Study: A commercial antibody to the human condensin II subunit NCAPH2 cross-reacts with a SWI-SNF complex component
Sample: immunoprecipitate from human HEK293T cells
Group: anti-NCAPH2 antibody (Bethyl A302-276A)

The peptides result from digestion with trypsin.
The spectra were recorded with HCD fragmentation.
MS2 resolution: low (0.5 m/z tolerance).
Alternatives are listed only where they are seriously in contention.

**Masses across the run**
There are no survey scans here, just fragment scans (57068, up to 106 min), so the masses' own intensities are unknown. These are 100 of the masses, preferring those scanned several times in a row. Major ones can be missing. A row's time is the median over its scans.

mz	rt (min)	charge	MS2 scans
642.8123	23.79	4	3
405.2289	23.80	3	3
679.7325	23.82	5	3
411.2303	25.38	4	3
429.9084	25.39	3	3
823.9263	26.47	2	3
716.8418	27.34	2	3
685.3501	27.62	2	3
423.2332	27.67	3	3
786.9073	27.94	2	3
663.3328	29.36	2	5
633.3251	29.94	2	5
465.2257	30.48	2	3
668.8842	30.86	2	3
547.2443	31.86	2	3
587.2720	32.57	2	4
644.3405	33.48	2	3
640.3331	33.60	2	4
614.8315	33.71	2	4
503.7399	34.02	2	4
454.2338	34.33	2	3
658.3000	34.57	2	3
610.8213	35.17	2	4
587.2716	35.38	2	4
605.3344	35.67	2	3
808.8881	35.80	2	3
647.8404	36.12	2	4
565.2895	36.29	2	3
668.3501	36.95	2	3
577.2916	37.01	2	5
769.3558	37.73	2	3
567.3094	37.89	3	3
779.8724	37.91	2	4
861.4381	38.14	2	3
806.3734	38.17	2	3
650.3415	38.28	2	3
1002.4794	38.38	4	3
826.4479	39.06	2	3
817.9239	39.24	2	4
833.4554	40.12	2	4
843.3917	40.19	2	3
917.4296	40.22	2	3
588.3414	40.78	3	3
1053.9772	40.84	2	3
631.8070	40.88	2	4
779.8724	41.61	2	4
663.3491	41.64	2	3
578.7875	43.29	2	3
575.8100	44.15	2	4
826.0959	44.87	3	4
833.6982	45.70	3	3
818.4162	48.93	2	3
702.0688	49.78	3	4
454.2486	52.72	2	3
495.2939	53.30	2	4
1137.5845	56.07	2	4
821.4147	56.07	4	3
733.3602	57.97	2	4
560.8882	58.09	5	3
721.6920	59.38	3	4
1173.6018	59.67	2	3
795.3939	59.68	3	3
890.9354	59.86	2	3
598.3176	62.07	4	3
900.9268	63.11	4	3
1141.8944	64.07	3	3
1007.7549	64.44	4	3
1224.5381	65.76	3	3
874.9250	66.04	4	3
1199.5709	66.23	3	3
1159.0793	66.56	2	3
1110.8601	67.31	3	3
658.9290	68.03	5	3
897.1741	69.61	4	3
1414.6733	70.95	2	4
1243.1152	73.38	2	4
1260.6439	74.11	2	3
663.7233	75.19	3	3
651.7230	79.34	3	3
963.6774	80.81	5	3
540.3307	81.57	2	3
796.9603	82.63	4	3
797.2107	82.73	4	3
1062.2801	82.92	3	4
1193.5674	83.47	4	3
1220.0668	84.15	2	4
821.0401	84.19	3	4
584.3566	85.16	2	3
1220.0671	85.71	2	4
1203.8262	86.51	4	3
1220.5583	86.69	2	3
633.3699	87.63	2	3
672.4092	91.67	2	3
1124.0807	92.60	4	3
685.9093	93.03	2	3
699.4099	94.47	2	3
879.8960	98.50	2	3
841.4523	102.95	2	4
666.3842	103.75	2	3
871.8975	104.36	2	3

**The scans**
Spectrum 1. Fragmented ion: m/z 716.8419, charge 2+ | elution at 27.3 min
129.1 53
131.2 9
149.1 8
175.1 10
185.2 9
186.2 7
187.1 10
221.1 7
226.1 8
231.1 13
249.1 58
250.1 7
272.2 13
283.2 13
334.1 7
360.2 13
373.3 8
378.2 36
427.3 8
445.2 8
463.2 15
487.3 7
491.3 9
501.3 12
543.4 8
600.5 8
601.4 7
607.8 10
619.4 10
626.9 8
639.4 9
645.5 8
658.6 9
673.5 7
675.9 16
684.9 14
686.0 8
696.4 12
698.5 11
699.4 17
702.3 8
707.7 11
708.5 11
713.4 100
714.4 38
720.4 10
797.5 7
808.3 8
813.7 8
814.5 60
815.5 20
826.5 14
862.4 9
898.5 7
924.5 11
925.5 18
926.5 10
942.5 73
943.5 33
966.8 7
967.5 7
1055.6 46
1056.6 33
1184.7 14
First choice: M[Oxidation]TEIQTPENTPR, 0.99
Protein: Structural maintenance of chromosomes protein 4 (SMC4, Q9NTJ3)
Peak annotations: y1 at 175.1 | a2 at 221.1 | b2-18 at 231.1 | b2 at 249.1 | y2 at 272.2 | b3-18 at 360.2 | y3 at 373.3 | b3 at 378.2 | y4 at 487.3 | b4 at 491.3 | b5 at 619.4 | b6-18 at 702.3 | y6 at 713.4 | y6 M+1 at 714.4 | b6 at 720.4 | y7-17 at 797.5 | y7 at 814.5 | y7 M+1 at 815.5 | y8-18 at 924.5 | y8-17 at 925.5 | y8-17 M+1 at 926.5 | y8 at 942.5 | y8 M+1 at 943.5 | y9 at 1055.6 | y9 M+1 at 1056.6 | y10 at 1184.7

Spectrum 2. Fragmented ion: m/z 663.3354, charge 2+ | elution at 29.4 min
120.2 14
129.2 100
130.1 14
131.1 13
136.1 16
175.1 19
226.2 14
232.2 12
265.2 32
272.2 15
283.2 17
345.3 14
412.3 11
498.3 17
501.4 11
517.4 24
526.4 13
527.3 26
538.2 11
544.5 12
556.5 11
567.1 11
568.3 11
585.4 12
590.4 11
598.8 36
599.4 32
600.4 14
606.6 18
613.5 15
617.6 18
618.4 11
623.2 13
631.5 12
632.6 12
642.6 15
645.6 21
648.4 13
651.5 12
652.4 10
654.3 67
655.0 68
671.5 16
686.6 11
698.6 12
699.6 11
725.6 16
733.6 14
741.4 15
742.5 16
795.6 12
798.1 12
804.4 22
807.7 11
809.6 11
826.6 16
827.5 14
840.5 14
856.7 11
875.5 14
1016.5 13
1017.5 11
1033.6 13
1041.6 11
First choice: EYSGFAGVSRPR, 0.95
Protein: Bcl-2-associated transcription factor 1 (BCLAF1, Q9NYF8)
Peak annotations: imm. F at 120.2 | imm. Y at 136.1 | y1 at 175.1 | a2 at 265.2 | y2 at 272.2 | y4-17 at 498.3 | y10^2 at 517.4 | y11^2 at 598.8 | prec-18^2 at 654.3 | y6 at 671.5 | y7 at 742.5 | y10-17 at 1016.5 | y10-17 M+1 at 1017.5 | y10 at 1033.6

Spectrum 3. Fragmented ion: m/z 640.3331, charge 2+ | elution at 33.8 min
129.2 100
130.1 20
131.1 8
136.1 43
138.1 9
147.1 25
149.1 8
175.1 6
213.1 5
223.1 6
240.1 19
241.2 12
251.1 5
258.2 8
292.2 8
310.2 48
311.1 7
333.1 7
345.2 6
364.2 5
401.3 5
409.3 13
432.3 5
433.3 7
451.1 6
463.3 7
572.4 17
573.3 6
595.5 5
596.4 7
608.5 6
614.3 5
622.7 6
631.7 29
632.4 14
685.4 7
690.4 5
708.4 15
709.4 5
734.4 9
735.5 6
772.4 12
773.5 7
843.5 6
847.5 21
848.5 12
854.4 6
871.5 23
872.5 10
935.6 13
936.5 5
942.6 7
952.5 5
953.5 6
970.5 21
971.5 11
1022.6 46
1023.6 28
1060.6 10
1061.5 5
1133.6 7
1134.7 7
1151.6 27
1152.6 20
First choice: KESYSIYVYK, 0.99
Protein: Histone H2B type 1-J (H2BC11, P06899) (or a close relative)
Peak annotations: y1-18 at 129.2 | imm. Y at 136.1 | y1 at 147.1 | b2-18 at 240.1 | b2 at 258.2 | y2-18 at 292.2 | y2 at 310.2 | b3 at 345.2 | y3 at 409.3 | y4 at 572.4 | y4 M+1 at 573.3 | y5 at 685.4 | b6-18 at 690.4 | b6 at 708.4 | b6 M+1 at 709.4 | y6 at 772.4 | y6 M+1 at 773.5 | a7 at 843.5 | b7-17 at 854.4 | b7 at 871.5 | b7 M+1 at 872.5 | y7 at 935.6 | y7 M+1 at 936.5 | a8 at 942.6 | b8-18 at 952.5 | b8-17 at 953.5 | b8 at 970.5 | b8 M+1 at 971.5 | y8 at 1022.6 | y8 M+1 at 1023.6 | y9 at 1151.6 | y9 M+1 at 1152.6

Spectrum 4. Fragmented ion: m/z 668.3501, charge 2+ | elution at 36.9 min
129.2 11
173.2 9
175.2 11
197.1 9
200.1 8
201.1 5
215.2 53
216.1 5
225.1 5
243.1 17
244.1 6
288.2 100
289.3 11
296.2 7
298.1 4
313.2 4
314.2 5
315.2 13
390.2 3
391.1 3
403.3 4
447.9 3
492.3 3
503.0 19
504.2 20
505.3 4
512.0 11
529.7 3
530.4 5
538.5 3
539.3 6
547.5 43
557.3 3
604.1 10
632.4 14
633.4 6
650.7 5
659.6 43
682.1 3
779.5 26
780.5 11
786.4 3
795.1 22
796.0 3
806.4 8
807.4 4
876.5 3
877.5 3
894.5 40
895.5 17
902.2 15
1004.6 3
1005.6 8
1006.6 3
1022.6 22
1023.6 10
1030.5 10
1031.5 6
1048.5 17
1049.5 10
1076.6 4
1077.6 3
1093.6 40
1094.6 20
First choice: EIAQDFKTDLR, 0.99
Protein: Histone H3.3 (H3-3A, P84243) (or a close relative)
Peak annotations: y1 at 175.2 | a2 at 215.2 | b2-18 at 225.1 | b2 at 243.1 | y2 at 288.2 | b3-18 at 296.2 | b3 at 314.2 | y6^2 at 390.2 | y3 at 403.3 | y7^2 at 447.9 | y8-18^2 at 503.0 | y4 at 504.2 | y4 M+1 at 505.3 | y8^2 at 512.0 | b5-18 at 539.3 | y9^2 at 547.5 | b5 at 557.3 | y10^2 at 604.1 | y5 at 632.4 | y5 M+1 at 633.4 | prec-18^2 at 659.6 | y6 at 779.5 | y6 M+1 at 780.5 | y7-18 at 876.5 | y7-17 at 877.5 | y7 at 894.5 | y7 M+1 at 895.5 | y8-18 at 1004.6 | y8-17 at 1005.6 | y8-17 M+1 at 1006.6 | y8 at 1022.6 | y8 M+1 at 1023.6 | b9-18 at 1030.5 | b9 at 1048.5 | b9 M+1 at 1049.5 | y9-17 at 1076.6 | y9-17 M+1 at 1077.6 | y9 at 1093.6 | y9 M+1 at 1094.6

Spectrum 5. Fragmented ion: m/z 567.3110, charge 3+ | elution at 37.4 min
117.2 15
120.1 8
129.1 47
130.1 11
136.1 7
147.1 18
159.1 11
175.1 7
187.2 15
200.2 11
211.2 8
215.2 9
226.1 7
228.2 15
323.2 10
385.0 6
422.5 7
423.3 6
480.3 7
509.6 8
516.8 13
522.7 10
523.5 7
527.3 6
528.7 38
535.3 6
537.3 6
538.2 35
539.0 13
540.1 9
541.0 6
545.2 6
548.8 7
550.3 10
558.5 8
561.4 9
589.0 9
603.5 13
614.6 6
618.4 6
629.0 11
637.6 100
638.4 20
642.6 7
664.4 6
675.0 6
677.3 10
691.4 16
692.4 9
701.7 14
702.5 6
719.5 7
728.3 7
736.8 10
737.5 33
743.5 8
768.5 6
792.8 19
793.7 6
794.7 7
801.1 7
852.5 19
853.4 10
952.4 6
First choice: VQAKPPKVDGAEFWK, 0.99
Protein: Chromodomain-helicase-DNA-binding protein 1 (CHD1, O14646)
Peak annotations: imm. F at 120.1 | y1-18 at 129.1 | y1 at 147.1 | imm. W at 159.1 | a2 at 200.2 | b2-17 at 211.2 | b2 at 228.2 | y3 at 480.3 | prec-18^3 at 561.4 | y10^2 at 589.0 | b6-18 at 603.5 | y11^2 at 637.6 | y12^2 at 701.7 | y6-18 at 719.5 | y13^2 at 736.8 | y6 at 737.5 | b14-18^2 at 768.5 | y14^2 at 801.1 | y7 at 852.5 | y7 M+1 at 853.4

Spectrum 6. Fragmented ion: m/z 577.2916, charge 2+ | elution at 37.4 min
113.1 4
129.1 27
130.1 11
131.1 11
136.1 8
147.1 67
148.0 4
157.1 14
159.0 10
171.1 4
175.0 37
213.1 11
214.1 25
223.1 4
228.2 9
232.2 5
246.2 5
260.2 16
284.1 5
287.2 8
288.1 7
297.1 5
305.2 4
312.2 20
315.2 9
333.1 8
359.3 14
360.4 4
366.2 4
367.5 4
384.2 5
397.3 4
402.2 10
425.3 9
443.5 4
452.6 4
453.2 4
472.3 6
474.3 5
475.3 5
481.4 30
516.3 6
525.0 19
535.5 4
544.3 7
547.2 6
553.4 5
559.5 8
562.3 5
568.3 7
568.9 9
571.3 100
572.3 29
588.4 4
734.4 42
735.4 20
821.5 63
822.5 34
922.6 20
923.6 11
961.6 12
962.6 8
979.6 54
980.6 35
First choice: SSGTSYPDVLK, 0.99
Protein: Serine protease 1 (PRSS1, P00760, Bos taurus), a common contaminant
Peak annotations: y1-18 at 129.1 | imm. Y at 136.1 | y1 or a2 at 147.1 | b2-18 at 157.1 | b2 at 175.0 | b3-18 at 214.1 | b3 at 232.2 | y2 at 260.2 | a4 at 305.2 | b4-18 at 315.2 | b4 at 333.1 | y3 at 359.3 | y3 M+1 at 360.4 | b5-18 at 402.2 | y4 at 474.3 | y9-18^2 at 481.4 | y10-18^2 at 525.0 | y5-18 at 553.4 | prec-18^2 at 568.3 | y5 at 571.3 | y5 M+1 at 572.3 | y6 at 734.4 | y6 M+1 at 735.4 | y7 at 821.5 | y7 M+1 at 822.5 | y8 at 922.6 | y8 M+1 at 923.6 | y9-18 at 961.6 | y9-18 M+1 at 962.6 | y9 at 979.6 | y9 M+1 at 980.6

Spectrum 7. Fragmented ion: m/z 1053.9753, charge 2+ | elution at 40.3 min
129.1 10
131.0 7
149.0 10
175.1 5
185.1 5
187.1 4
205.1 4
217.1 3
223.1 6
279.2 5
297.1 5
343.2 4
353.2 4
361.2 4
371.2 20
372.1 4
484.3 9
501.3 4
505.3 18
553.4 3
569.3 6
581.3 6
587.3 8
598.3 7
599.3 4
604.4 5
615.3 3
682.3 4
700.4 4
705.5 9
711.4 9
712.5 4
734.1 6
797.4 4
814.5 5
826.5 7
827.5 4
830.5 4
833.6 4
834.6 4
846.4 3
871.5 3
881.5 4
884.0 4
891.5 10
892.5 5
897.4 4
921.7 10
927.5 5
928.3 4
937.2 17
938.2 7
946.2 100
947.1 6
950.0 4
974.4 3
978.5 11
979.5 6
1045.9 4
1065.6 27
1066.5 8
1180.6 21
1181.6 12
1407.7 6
First choice: SEPSGEINIDSSGETVGSGER, 0.99
Protein: Condensin-2 complex subunit D3 (NCAPD3, P42695)
Peak annotations: y1 at 175.1 | b2 at 217.1 | b3-17 at 297.1 | y3-18 at 343.2 | y3 at 361.2 | y5 at 505.3 | b6-18 at 569.3 | b6 at 587.3 | y6 at 604.4 | b7-18 at 682.3 | b7 at 700.4 | y7 at 705.5 | b8-17 at 797.4 | b8 at 814.5 | y9 at 891.5 | y9 M+1 at 892.5 | b9 at 927.5 | y19-18^2 at 937.2 | y19^2 at 946.2 | y10 at 978.5 | y10 M+1 at 979.5 | y11 at 1065.6 | y11 M+1 at 1066.5 | y12 at 1180.6 | y12 M+1 at 1181.6 | y14 at 1407.7

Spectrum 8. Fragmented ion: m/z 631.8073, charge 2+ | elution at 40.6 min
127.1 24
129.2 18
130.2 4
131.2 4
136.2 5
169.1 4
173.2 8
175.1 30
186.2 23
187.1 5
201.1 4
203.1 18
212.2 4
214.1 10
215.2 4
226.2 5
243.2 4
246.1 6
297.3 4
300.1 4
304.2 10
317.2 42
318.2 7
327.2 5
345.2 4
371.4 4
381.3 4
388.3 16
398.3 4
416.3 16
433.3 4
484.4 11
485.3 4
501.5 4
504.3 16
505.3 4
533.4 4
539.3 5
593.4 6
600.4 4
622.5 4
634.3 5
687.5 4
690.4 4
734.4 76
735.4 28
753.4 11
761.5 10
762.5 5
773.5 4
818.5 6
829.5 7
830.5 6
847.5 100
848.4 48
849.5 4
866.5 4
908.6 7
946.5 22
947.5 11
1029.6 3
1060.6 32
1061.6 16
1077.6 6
First choice: AMNVLTEAEER, 0.99
Protein: Structural maintenance of chromosomes protein 2 (SMC2, O95347)
Peak annotations: y1 or a2 at 175.1 | b2 at 203.1 | b3-17 at 300.1 | y2 at 304.2 | b3 at 317.2 | a4 at 388.3 | b4-18 at 398.3 | b4 at 416.3 | y3 at 433.3 | y4 at 504.3 | y4 M+1 at 505.3 | y6 at 734.4 | y6 M+1 at 735.4 | y7-18 at 829.5 | y7 at 847.5 | y7 M+1 at 848.4 | y8 at 946.5 | y8 M+1 at 947.5 | y9 at 1060.6 | y9 M+1 at 1061.6

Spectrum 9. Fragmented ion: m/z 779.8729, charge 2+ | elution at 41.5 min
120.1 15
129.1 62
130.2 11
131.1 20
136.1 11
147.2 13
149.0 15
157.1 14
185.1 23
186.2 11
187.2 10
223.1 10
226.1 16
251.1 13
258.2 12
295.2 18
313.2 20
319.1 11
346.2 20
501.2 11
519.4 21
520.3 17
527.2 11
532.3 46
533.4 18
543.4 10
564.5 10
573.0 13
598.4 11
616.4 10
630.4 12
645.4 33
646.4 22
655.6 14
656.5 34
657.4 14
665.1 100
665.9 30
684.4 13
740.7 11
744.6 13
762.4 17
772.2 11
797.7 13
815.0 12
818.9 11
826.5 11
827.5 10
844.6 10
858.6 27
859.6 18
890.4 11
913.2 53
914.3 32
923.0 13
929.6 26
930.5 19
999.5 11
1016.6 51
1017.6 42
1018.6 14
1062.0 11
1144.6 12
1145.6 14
First choice: DDPSQSANVLGEAQK, 0.99
Protein: Immunoglobulin G-binding protein A (spa, P38507, Staphylococcus aureus), a common contaminant
Peak annotations: y1-18 at 129.1 | y1 at 147.2 | y2-17 at 258.2 | y3 at 346.2 | y5 at 532.3 | y5 M+1 at 533.4 | b5 at 543.4 | y11^2 at 573.0 | y12^2 at 616.4 | b6 at 630.4 | y6 at 645.4 | y13^2 at 665.1 | b7-17 at 684.4 | y7 at 744.6 | y8 at 858.6 | y8 M+1 at 859.6 | y9 at 929.6 | y9 M+1 at 930.5 | y10 at 1016.6 | y10 M+1 at 1017.6 | y11 at 1144.6

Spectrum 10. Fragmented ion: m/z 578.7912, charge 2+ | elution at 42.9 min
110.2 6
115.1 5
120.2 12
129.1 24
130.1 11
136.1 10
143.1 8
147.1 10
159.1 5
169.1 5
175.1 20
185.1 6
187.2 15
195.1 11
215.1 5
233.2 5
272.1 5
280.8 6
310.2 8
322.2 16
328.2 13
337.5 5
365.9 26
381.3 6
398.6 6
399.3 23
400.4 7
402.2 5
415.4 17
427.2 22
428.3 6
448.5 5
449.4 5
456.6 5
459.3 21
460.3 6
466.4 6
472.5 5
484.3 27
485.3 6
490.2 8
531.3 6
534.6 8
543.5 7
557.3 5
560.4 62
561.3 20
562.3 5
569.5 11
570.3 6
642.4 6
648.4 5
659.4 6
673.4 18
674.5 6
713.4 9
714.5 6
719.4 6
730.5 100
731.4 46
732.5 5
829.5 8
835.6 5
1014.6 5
First choice: [Gln->pyro-Glu]-QTDVGITHFR, 0.99
Protein: Pre-mRNA-processing-splicing factor 8 (PRPF8, Q6P2Q9)
Peak annotations: imm. H at 110.2 | imm. F at 120.2 | y1 at 175.1 | a2 at 185.1 | b2-18 at 195.1 | b3-18 at 310.2 | y2 at 322.2 | b3 at 328.2 | y6^2 at 365.9 | a4 at 399.3 | y7^2 at 415.4 | b4 at 427.2 | b4 M+1 at 428.3 | y3 at 459.3 | y3 M+1 at 460.3 | b5 at 484.3 | b5 M+1 at 485.3 | y4 at 560.4 | y4 M+1 at 561.3 | y5 at 673.4 | y5 M+1 at 674.5 | y6-17 at 713.4 | y6 at 730.5 | y6 M+1 at 731.4 | y7 at 829.5 | b8 at 835.6

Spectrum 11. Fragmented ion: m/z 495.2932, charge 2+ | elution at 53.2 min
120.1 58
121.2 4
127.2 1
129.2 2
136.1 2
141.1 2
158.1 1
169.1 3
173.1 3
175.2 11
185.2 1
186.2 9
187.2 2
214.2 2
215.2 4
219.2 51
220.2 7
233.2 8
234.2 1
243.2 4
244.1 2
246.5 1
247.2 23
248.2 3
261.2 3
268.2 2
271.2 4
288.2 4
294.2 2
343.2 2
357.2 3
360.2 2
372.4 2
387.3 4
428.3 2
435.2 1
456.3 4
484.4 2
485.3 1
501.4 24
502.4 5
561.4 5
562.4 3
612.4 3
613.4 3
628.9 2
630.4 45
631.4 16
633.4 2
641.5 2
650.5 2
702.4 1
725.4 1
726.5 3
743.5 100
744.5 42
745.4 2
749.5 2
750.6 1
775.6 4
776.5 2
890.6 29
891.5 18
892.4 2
First choice: VFLENVIR, 0.99
Protein: Histone H4 (H4C1, P62805)
Peak annotations: imm. F at 120.1 | y1 at 175.2 | a2 at 219.2 | b2 at 247.2 | y2-17 at 271.2 | y2 at 288.2 | y6^2 at 372.4 | y3 at 387.3 | y4-17 at 484.4 | y4 at 501.4 | y4 M+1 at 502.4 | y5-18 at 612.4 | y5 at 630.4 | y5 M+1 at 631.4 | y6-17 at 726.5 | y6 at 743.5 | y6 M+1 at 744.5 | y7 at 890.6 | y7 M+1 at 891.5

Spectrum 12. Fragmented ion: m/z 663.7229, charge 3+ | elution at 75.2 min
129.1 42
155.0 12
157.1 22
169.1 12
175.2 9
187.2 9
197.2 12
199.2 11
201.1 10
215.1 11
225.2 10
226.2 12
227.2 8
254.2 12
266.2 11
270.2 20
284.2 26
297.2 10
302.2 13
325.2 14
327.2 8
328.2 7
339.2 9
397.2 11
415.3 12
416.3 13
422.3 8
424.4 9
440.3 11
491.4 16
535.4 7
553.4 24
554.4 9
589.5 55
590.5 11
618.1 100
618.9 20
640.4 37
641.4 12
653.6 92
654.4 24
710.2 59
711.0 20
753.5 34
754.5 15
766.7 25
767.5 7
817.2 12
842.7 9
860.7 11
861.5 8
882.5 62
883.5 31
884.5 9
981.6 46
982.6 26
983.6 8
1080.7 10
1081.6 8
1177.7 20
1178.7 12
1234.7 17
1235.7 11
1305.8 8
First choice: GVLSTLIAGPVVEISHQLR, 0.99
Protein: Condensin-2 complex subunit G2 (NCAPG2, Q86XI2)
Peak annotations: a2 at 129.1 | b2 at 157.1 | y1 at 175.2 | b3 at 270.2 | b4-18 at 339.2 | y3 at 416.3 | b5-18 at 440.3 | y8^2 at 491.4 | y4-18 at 535.4 | y4 at 553.4 | y10^2 at 589.5 | y11^2 at 618.1 | y5 at 640.4 | y5 M+1 at 641.4 | y12^2 at 653.6 | y13^2 at 710.2 | y6 at 753.5 | y6 M+1 at 754.5 | y14^2 at 766.7 | y15^2 at 817.2 | b17-18^2 at 842.7 | y16^2 at 860.7 | y7 at 882.5 | y7 M+1 at 883.5 | y8 at 981.6 | y8 M+1 at 982.6 | y9 at 1080.7 | y9 M+1 at 1081.6 | y10 at 1177.7 | y10 M+1 at 1178.7 | y11 at 1234.7 | y11 M+1 at 1235.7 | y12 at 1305.8

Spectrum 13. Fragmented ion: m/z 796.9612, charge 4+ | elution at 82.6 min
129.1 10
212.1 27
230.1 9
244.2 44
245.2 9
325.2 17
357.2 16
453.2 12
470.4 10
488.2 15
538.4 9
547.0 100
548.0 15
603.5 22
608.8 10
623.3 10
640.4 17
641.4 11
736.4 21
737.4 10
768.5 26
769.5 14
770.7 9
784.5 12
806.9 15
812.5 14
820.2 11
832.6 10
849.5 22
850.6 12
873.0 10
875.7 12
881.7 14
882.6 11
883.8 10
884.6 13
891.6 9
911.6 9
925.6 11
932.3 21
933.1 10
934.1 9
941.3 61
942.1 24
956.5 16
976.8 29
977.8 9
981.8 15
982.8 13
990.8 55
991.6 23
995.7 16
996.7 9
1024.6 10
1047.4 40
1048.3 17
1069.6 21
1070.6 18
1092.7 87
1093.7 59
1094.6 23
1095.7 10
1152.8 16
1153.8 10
First choice: NDEELNKLLGKVTIAQGGVLPNIQAVLLPK, 0.99
Protein: Histone H2A type 2-A (H2AC18, Q6FI13) (or a close relative)
Peak annotations: y1-18 at 129.1 | b2-18 at 212.1 | b2 at 230.1 | y2 at 244.2 | y3 at 357.2 | y4 at 470.4 | b4 at 488.2 | y10^2 or b15^3 at 547.0 | y11^2 at 603.5 | y6 at 640.4 | y7 at 768.5 | y7 M+1 at 769.5 | b14^2 at 784.5 | b15^2 at 820.2 | y8 at 881.7 | b18^2 at 941.3 | b8 at 956.5 | b19^2 at 990.8 | y9 at 995.7 | y9 M+1 at 996.7 | b20^2 at 1047.4 | b9 at 1069.6 | b9 M+1 at 1070.6 | y10 at 1092.7 | y10 M+1 at 1093.7 | b22^2 at 1152.8

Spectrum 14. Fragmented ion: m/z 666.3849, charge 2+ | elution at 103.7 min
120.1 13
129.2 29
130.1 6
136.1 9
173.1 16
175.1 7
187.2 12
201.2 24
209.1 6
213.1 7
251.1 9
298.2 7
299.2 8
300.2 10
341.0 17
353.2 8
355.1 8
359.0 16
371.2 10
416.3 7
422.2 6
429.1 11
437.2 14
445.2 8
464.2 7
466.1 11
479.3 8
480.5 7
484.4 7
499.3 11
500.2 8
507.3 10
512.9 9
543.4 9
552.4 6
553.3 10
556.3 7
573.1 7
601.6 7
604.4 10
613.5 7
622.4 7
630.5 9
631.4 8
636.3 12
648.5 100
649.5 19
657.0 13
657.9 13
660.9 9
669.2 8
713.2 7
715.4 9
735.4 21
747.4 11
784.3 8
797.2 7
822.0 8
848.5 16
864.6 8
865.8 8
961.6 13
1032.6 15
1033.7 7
First choice: SLVALLVETQMK, 0.99
Protein: SWI/SNF complex subunit SMARCC1 (SMARCC1, Q92922) (or a close relative)
Peak annotations: y1-18 at 129.2 | a2 at 173.1 | b2 at 201.2 | b3 at 300.2 | b4-18 at 353.2 | b4 at 371.2 | b5 at 484.4 | y4 at 507.3 | y5 at 636.3 | y6 at 735.4 | y7 at 848.5 | y8 at 961.6 | y9 at 1032.6 | y9 M+1 at 1033.7

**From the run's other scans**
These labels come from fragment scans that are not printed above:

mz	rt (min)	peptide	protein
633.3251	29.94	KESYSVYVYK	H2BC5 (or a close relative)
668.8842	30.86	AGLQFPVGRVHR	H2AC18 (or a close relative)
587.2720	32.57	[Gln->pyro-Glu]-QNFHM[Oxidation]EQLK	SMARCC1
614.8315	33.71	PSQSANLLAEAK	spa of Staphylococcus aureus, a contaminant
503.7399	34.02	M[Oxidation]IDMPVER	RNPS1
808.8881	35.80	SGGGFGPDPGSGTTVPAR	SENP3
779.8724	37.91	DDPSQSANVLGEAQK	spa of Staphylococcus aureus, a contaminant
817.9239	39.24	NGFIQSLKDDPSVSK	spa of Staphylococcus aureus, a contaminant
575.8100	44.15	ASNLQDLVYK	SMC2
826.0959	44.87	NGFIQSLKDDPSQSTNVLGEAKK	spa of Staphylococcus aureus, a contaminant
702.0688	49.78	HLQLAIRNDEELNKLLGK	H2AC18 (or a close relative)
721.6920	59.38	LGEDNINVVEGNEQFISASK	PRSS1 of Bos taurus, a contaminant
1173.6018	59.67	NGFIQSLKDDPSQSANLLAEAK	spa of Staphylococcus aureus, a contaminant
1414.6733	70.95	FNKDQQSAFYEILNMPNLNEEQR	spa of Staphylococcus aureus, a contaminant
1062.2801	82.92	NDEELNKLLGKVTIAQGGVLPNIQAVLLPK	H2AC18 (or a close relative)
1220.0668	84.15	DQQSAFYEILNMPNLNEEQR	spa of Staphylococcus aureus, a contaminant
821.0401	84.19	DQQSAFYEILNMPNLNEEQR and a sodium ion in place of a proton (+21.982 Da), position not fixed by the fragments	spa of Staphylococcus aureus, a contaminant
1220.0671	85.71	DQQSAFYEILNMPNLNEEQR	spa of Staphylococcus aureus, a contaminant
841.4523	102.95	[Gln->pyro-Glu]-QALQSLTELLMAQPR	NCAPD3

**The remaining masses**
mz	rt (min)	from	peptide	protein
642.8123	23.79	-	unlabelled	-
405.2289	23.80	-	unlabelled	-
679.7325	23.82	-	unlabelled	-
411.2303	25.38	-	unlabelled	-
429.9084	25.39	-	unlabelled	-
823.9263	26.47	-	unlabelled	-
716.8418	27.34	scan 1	M[Oxidation]TEIQTPENTPR	SMC4
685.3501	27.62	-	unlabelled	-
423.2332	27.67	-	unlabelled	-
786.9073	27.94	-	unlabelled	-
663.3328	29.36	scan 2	EYSGFAGVSRPR	BCLAF1
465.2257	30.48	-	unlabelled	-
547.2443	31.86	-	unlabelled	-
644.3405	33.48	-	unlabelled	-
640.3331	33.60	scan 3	KESYSIYVYK	H2BC11 (or a close relative)
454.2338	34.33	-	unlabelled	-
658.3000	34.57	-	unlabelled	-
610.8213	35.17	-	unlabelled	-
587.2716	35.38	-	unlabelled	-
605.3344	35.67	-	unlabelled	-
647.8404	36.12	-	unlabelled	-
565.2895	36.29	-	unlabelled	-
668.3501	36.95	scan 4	EIAQDFKTDLR	H3-3A (or a close relative)
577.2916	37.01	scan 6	SSGTSYPDVLK	PRSS1 of Bos taurus, a contaminant
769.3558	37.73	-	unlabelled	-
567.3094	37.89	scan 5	VQAKPPKVDGAEFWK	CHD1
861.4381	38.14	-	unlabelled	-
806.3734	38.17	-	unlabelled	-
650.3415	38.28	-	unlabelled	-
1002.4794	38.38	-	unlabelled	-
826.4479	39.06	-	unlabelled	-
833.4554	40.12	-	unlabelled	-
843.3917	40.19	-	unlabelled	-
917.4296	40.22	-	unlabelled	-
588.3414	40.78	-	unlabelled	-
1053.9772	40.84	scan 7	SEPSGEINIDSSGETVGSGER	NCAPD3
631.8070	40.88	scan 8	AMNVLTEAEER	SMC2
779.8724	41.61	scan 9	DDPSQSANVLGEAQK	spa of Staphylococcus aureus, a contaminant
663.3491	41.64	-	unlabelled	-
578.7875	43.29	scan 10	[Gln->pyro-Glu]-QTDVGITHFR	PRPF8
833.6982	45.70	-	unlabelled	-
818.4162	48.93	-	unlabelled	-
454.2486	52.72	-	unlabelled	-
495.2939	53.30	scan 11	VFLENVIR	H4C1
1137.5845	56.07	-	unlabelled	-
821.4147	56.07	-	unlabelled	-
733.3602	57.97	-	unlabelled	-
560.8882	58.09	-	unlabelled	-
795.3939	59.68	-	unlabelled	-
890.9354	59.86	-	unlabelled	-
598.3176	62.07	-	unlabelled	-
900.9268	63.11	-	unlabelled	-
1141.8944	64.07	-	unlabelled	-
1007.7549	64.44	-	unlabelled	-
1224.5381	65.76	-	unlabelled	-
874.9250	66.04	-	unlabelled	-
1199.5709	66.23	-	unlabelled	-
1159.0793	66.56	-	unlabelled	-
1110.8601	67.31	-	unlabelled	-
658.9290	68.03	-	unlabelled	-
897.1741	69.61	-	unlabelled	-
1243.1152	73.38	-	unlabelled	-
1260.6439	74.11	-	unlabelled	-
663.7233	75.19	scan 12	GVLSTLIAGPVVEISHQLR	NCAPG2
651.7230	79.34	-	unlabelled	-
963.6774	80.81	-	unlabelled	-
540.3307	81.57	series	likely a PEG-type polymer or detergent, in a series with steps of C2H4O	-
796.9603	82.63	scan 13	NDEELNKLLGKVTIAQGGVLPNIQAVLLPK	H2AC18 (or a close relative)
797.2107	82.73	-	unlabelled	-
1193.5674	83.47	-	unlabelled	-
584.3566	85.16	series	likely a PEG-type polymer or detergent, in a series with steps of C2H4O	-
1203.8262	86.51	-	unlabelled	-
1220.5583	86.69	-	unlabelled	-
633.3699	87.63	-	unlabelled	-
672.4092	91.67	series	likely a PEG-type polymer or detergent, in a series with steps of C2H4O	-
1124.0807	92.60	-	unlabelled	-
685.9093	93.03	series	likely a PEG-type polymer or detergent, in a series with steps of C2H4O	-
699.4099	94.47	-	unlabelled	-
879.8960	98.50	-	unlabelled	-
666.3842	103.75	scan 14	SLVALLVETQMK	SMARCC1 (or a close relative)
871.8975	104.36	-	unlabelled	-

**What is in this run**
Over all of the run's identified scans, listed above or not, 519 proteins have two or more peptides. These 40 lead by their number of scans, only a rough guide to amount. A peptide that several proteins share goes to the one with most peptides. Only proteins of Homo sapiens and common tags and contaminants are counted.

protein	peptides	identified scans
Immunoglobulin G-binding protein A (spa, P38507, Staphylococcus aureus), a common contaminant	79	522
Structural maintenance of chromosomes protein 4 (SMC4, Q9NTJ3)	87	184
Structural maintenance of chromosomes protein 2 (SMC2, O95347)	87	182
Histone H2B type 1-D (H2BC5, P58876) (or a close relative)	16	161
SWI/SNF complex subunit SMARCC1 (SMARCC1, Q92922)	57	151
SWI/SNF-related matrix-associated actin-dependent regulator of chromatin subfamily A member 4 (SMARCA4, P51532)	70	140
AT-rich interactive domain-containing protein 1A (ARID1A, O14497)	64	136
Histone H2A type 2-A (H2AC18, Q6FI13) (or a close relative)	18	113
Nuclear mitotic apparatus protein 1 (NUMA1, Q14980)	68	102
AT-rich interactive domain-containing protein 1B (ARID1B, Q8NFD5)	56	95
Protein polybromo-1 (PBRM1, Q86U86)	64	94
Proliferation marker protein Ki-67 (MKI67, P46013)	72	90
Serine protease 1 (PRSS1, P00760, Bos taurus), a common contaminant	17	86
Condensin-2 complex subunit D3 (NCAPD3, P42695)	46	81
Condensin-2 complex subunit G2 (NCAPG2, Q86XI2)	47	74
Histone H4 (H4C1, P62805)	21	67
DNA topoisomerase 2-alpha (TOP2A, P11388)	49	66
SWI/SNF-related matrix-associated actin-dependent regulator of chromatin subfamily A member 5 (SMARCA5, O60264)	49	62
Apoptotic chromatin condensation inducer in the nucleus (ACIN1, Q9UKV3)	38	61
Histone H1.4 (H1-4, P10412)	15	57
SWI/SNF-related matrix-associated actin-dependent regulator of chromatin subfamily E member 1 (SMARCE1, Q969G3)	26	55
Pre-mRNA-processing-splicing factor 8 (PRPF8, Q6P2Q9)	42	51
SWI/SNF-related matrix-associated actin-dependent regulator of chromatin subfamily D member 1 (SMARCD1, Q96GM5)	32	50
Actin, cytoplasmic 2 (ACTG1, P63261)	22	50
Condensin-2 complex subunit H2 (NCAPH2, Q6IBW4)	28	49
Nucleolar RNA helicase 2 (DDX21, Q9NR30)	37	48
Bcl-2-associated transcription factor 1 (BCLAF1, Q9NYF8)	27	48
Chromodomain-helicase-DNA-binding protein 4 (CHD4, Q14839)	38	45
Vimentin (VIM, P08670)	30	45
Eukaryotic initiation factor 4A-III (EIF4A3, P38919)	25	41
Keratin, type II cytoskeletal 1 (KRT1, P04264), a common contaminant	27	40
SWI/SNF-related matrix-associated actin-dependent regulator of chromatin subfamily B member 1 (SMARCB1, Q12824)	22	40
SWI/SNF-related matrix-associated actin-dependent regulator of chromatin subfamily D member 2 (SMARCD2, Q92925)	23	39
Zinc finger protein ubi-d4 (DPF2, Q92785)	20	38
U5 small nuclear ribonucleoprotein 200 kDa helicase (SNRNP200, O75643)	32	37
Pinin (PNN, Q9H307)	23	36
Histone H2A.Z (H2AZ1, P0C0S5) (or a close relative)	5	36
Matrin-3 (MATR3, P43243)	21	35
Actin-like protein 6A (ACTL6A, O96019)	17	35
RNA-binding motif protein, X chromosome (RBMX, P38159)	17	35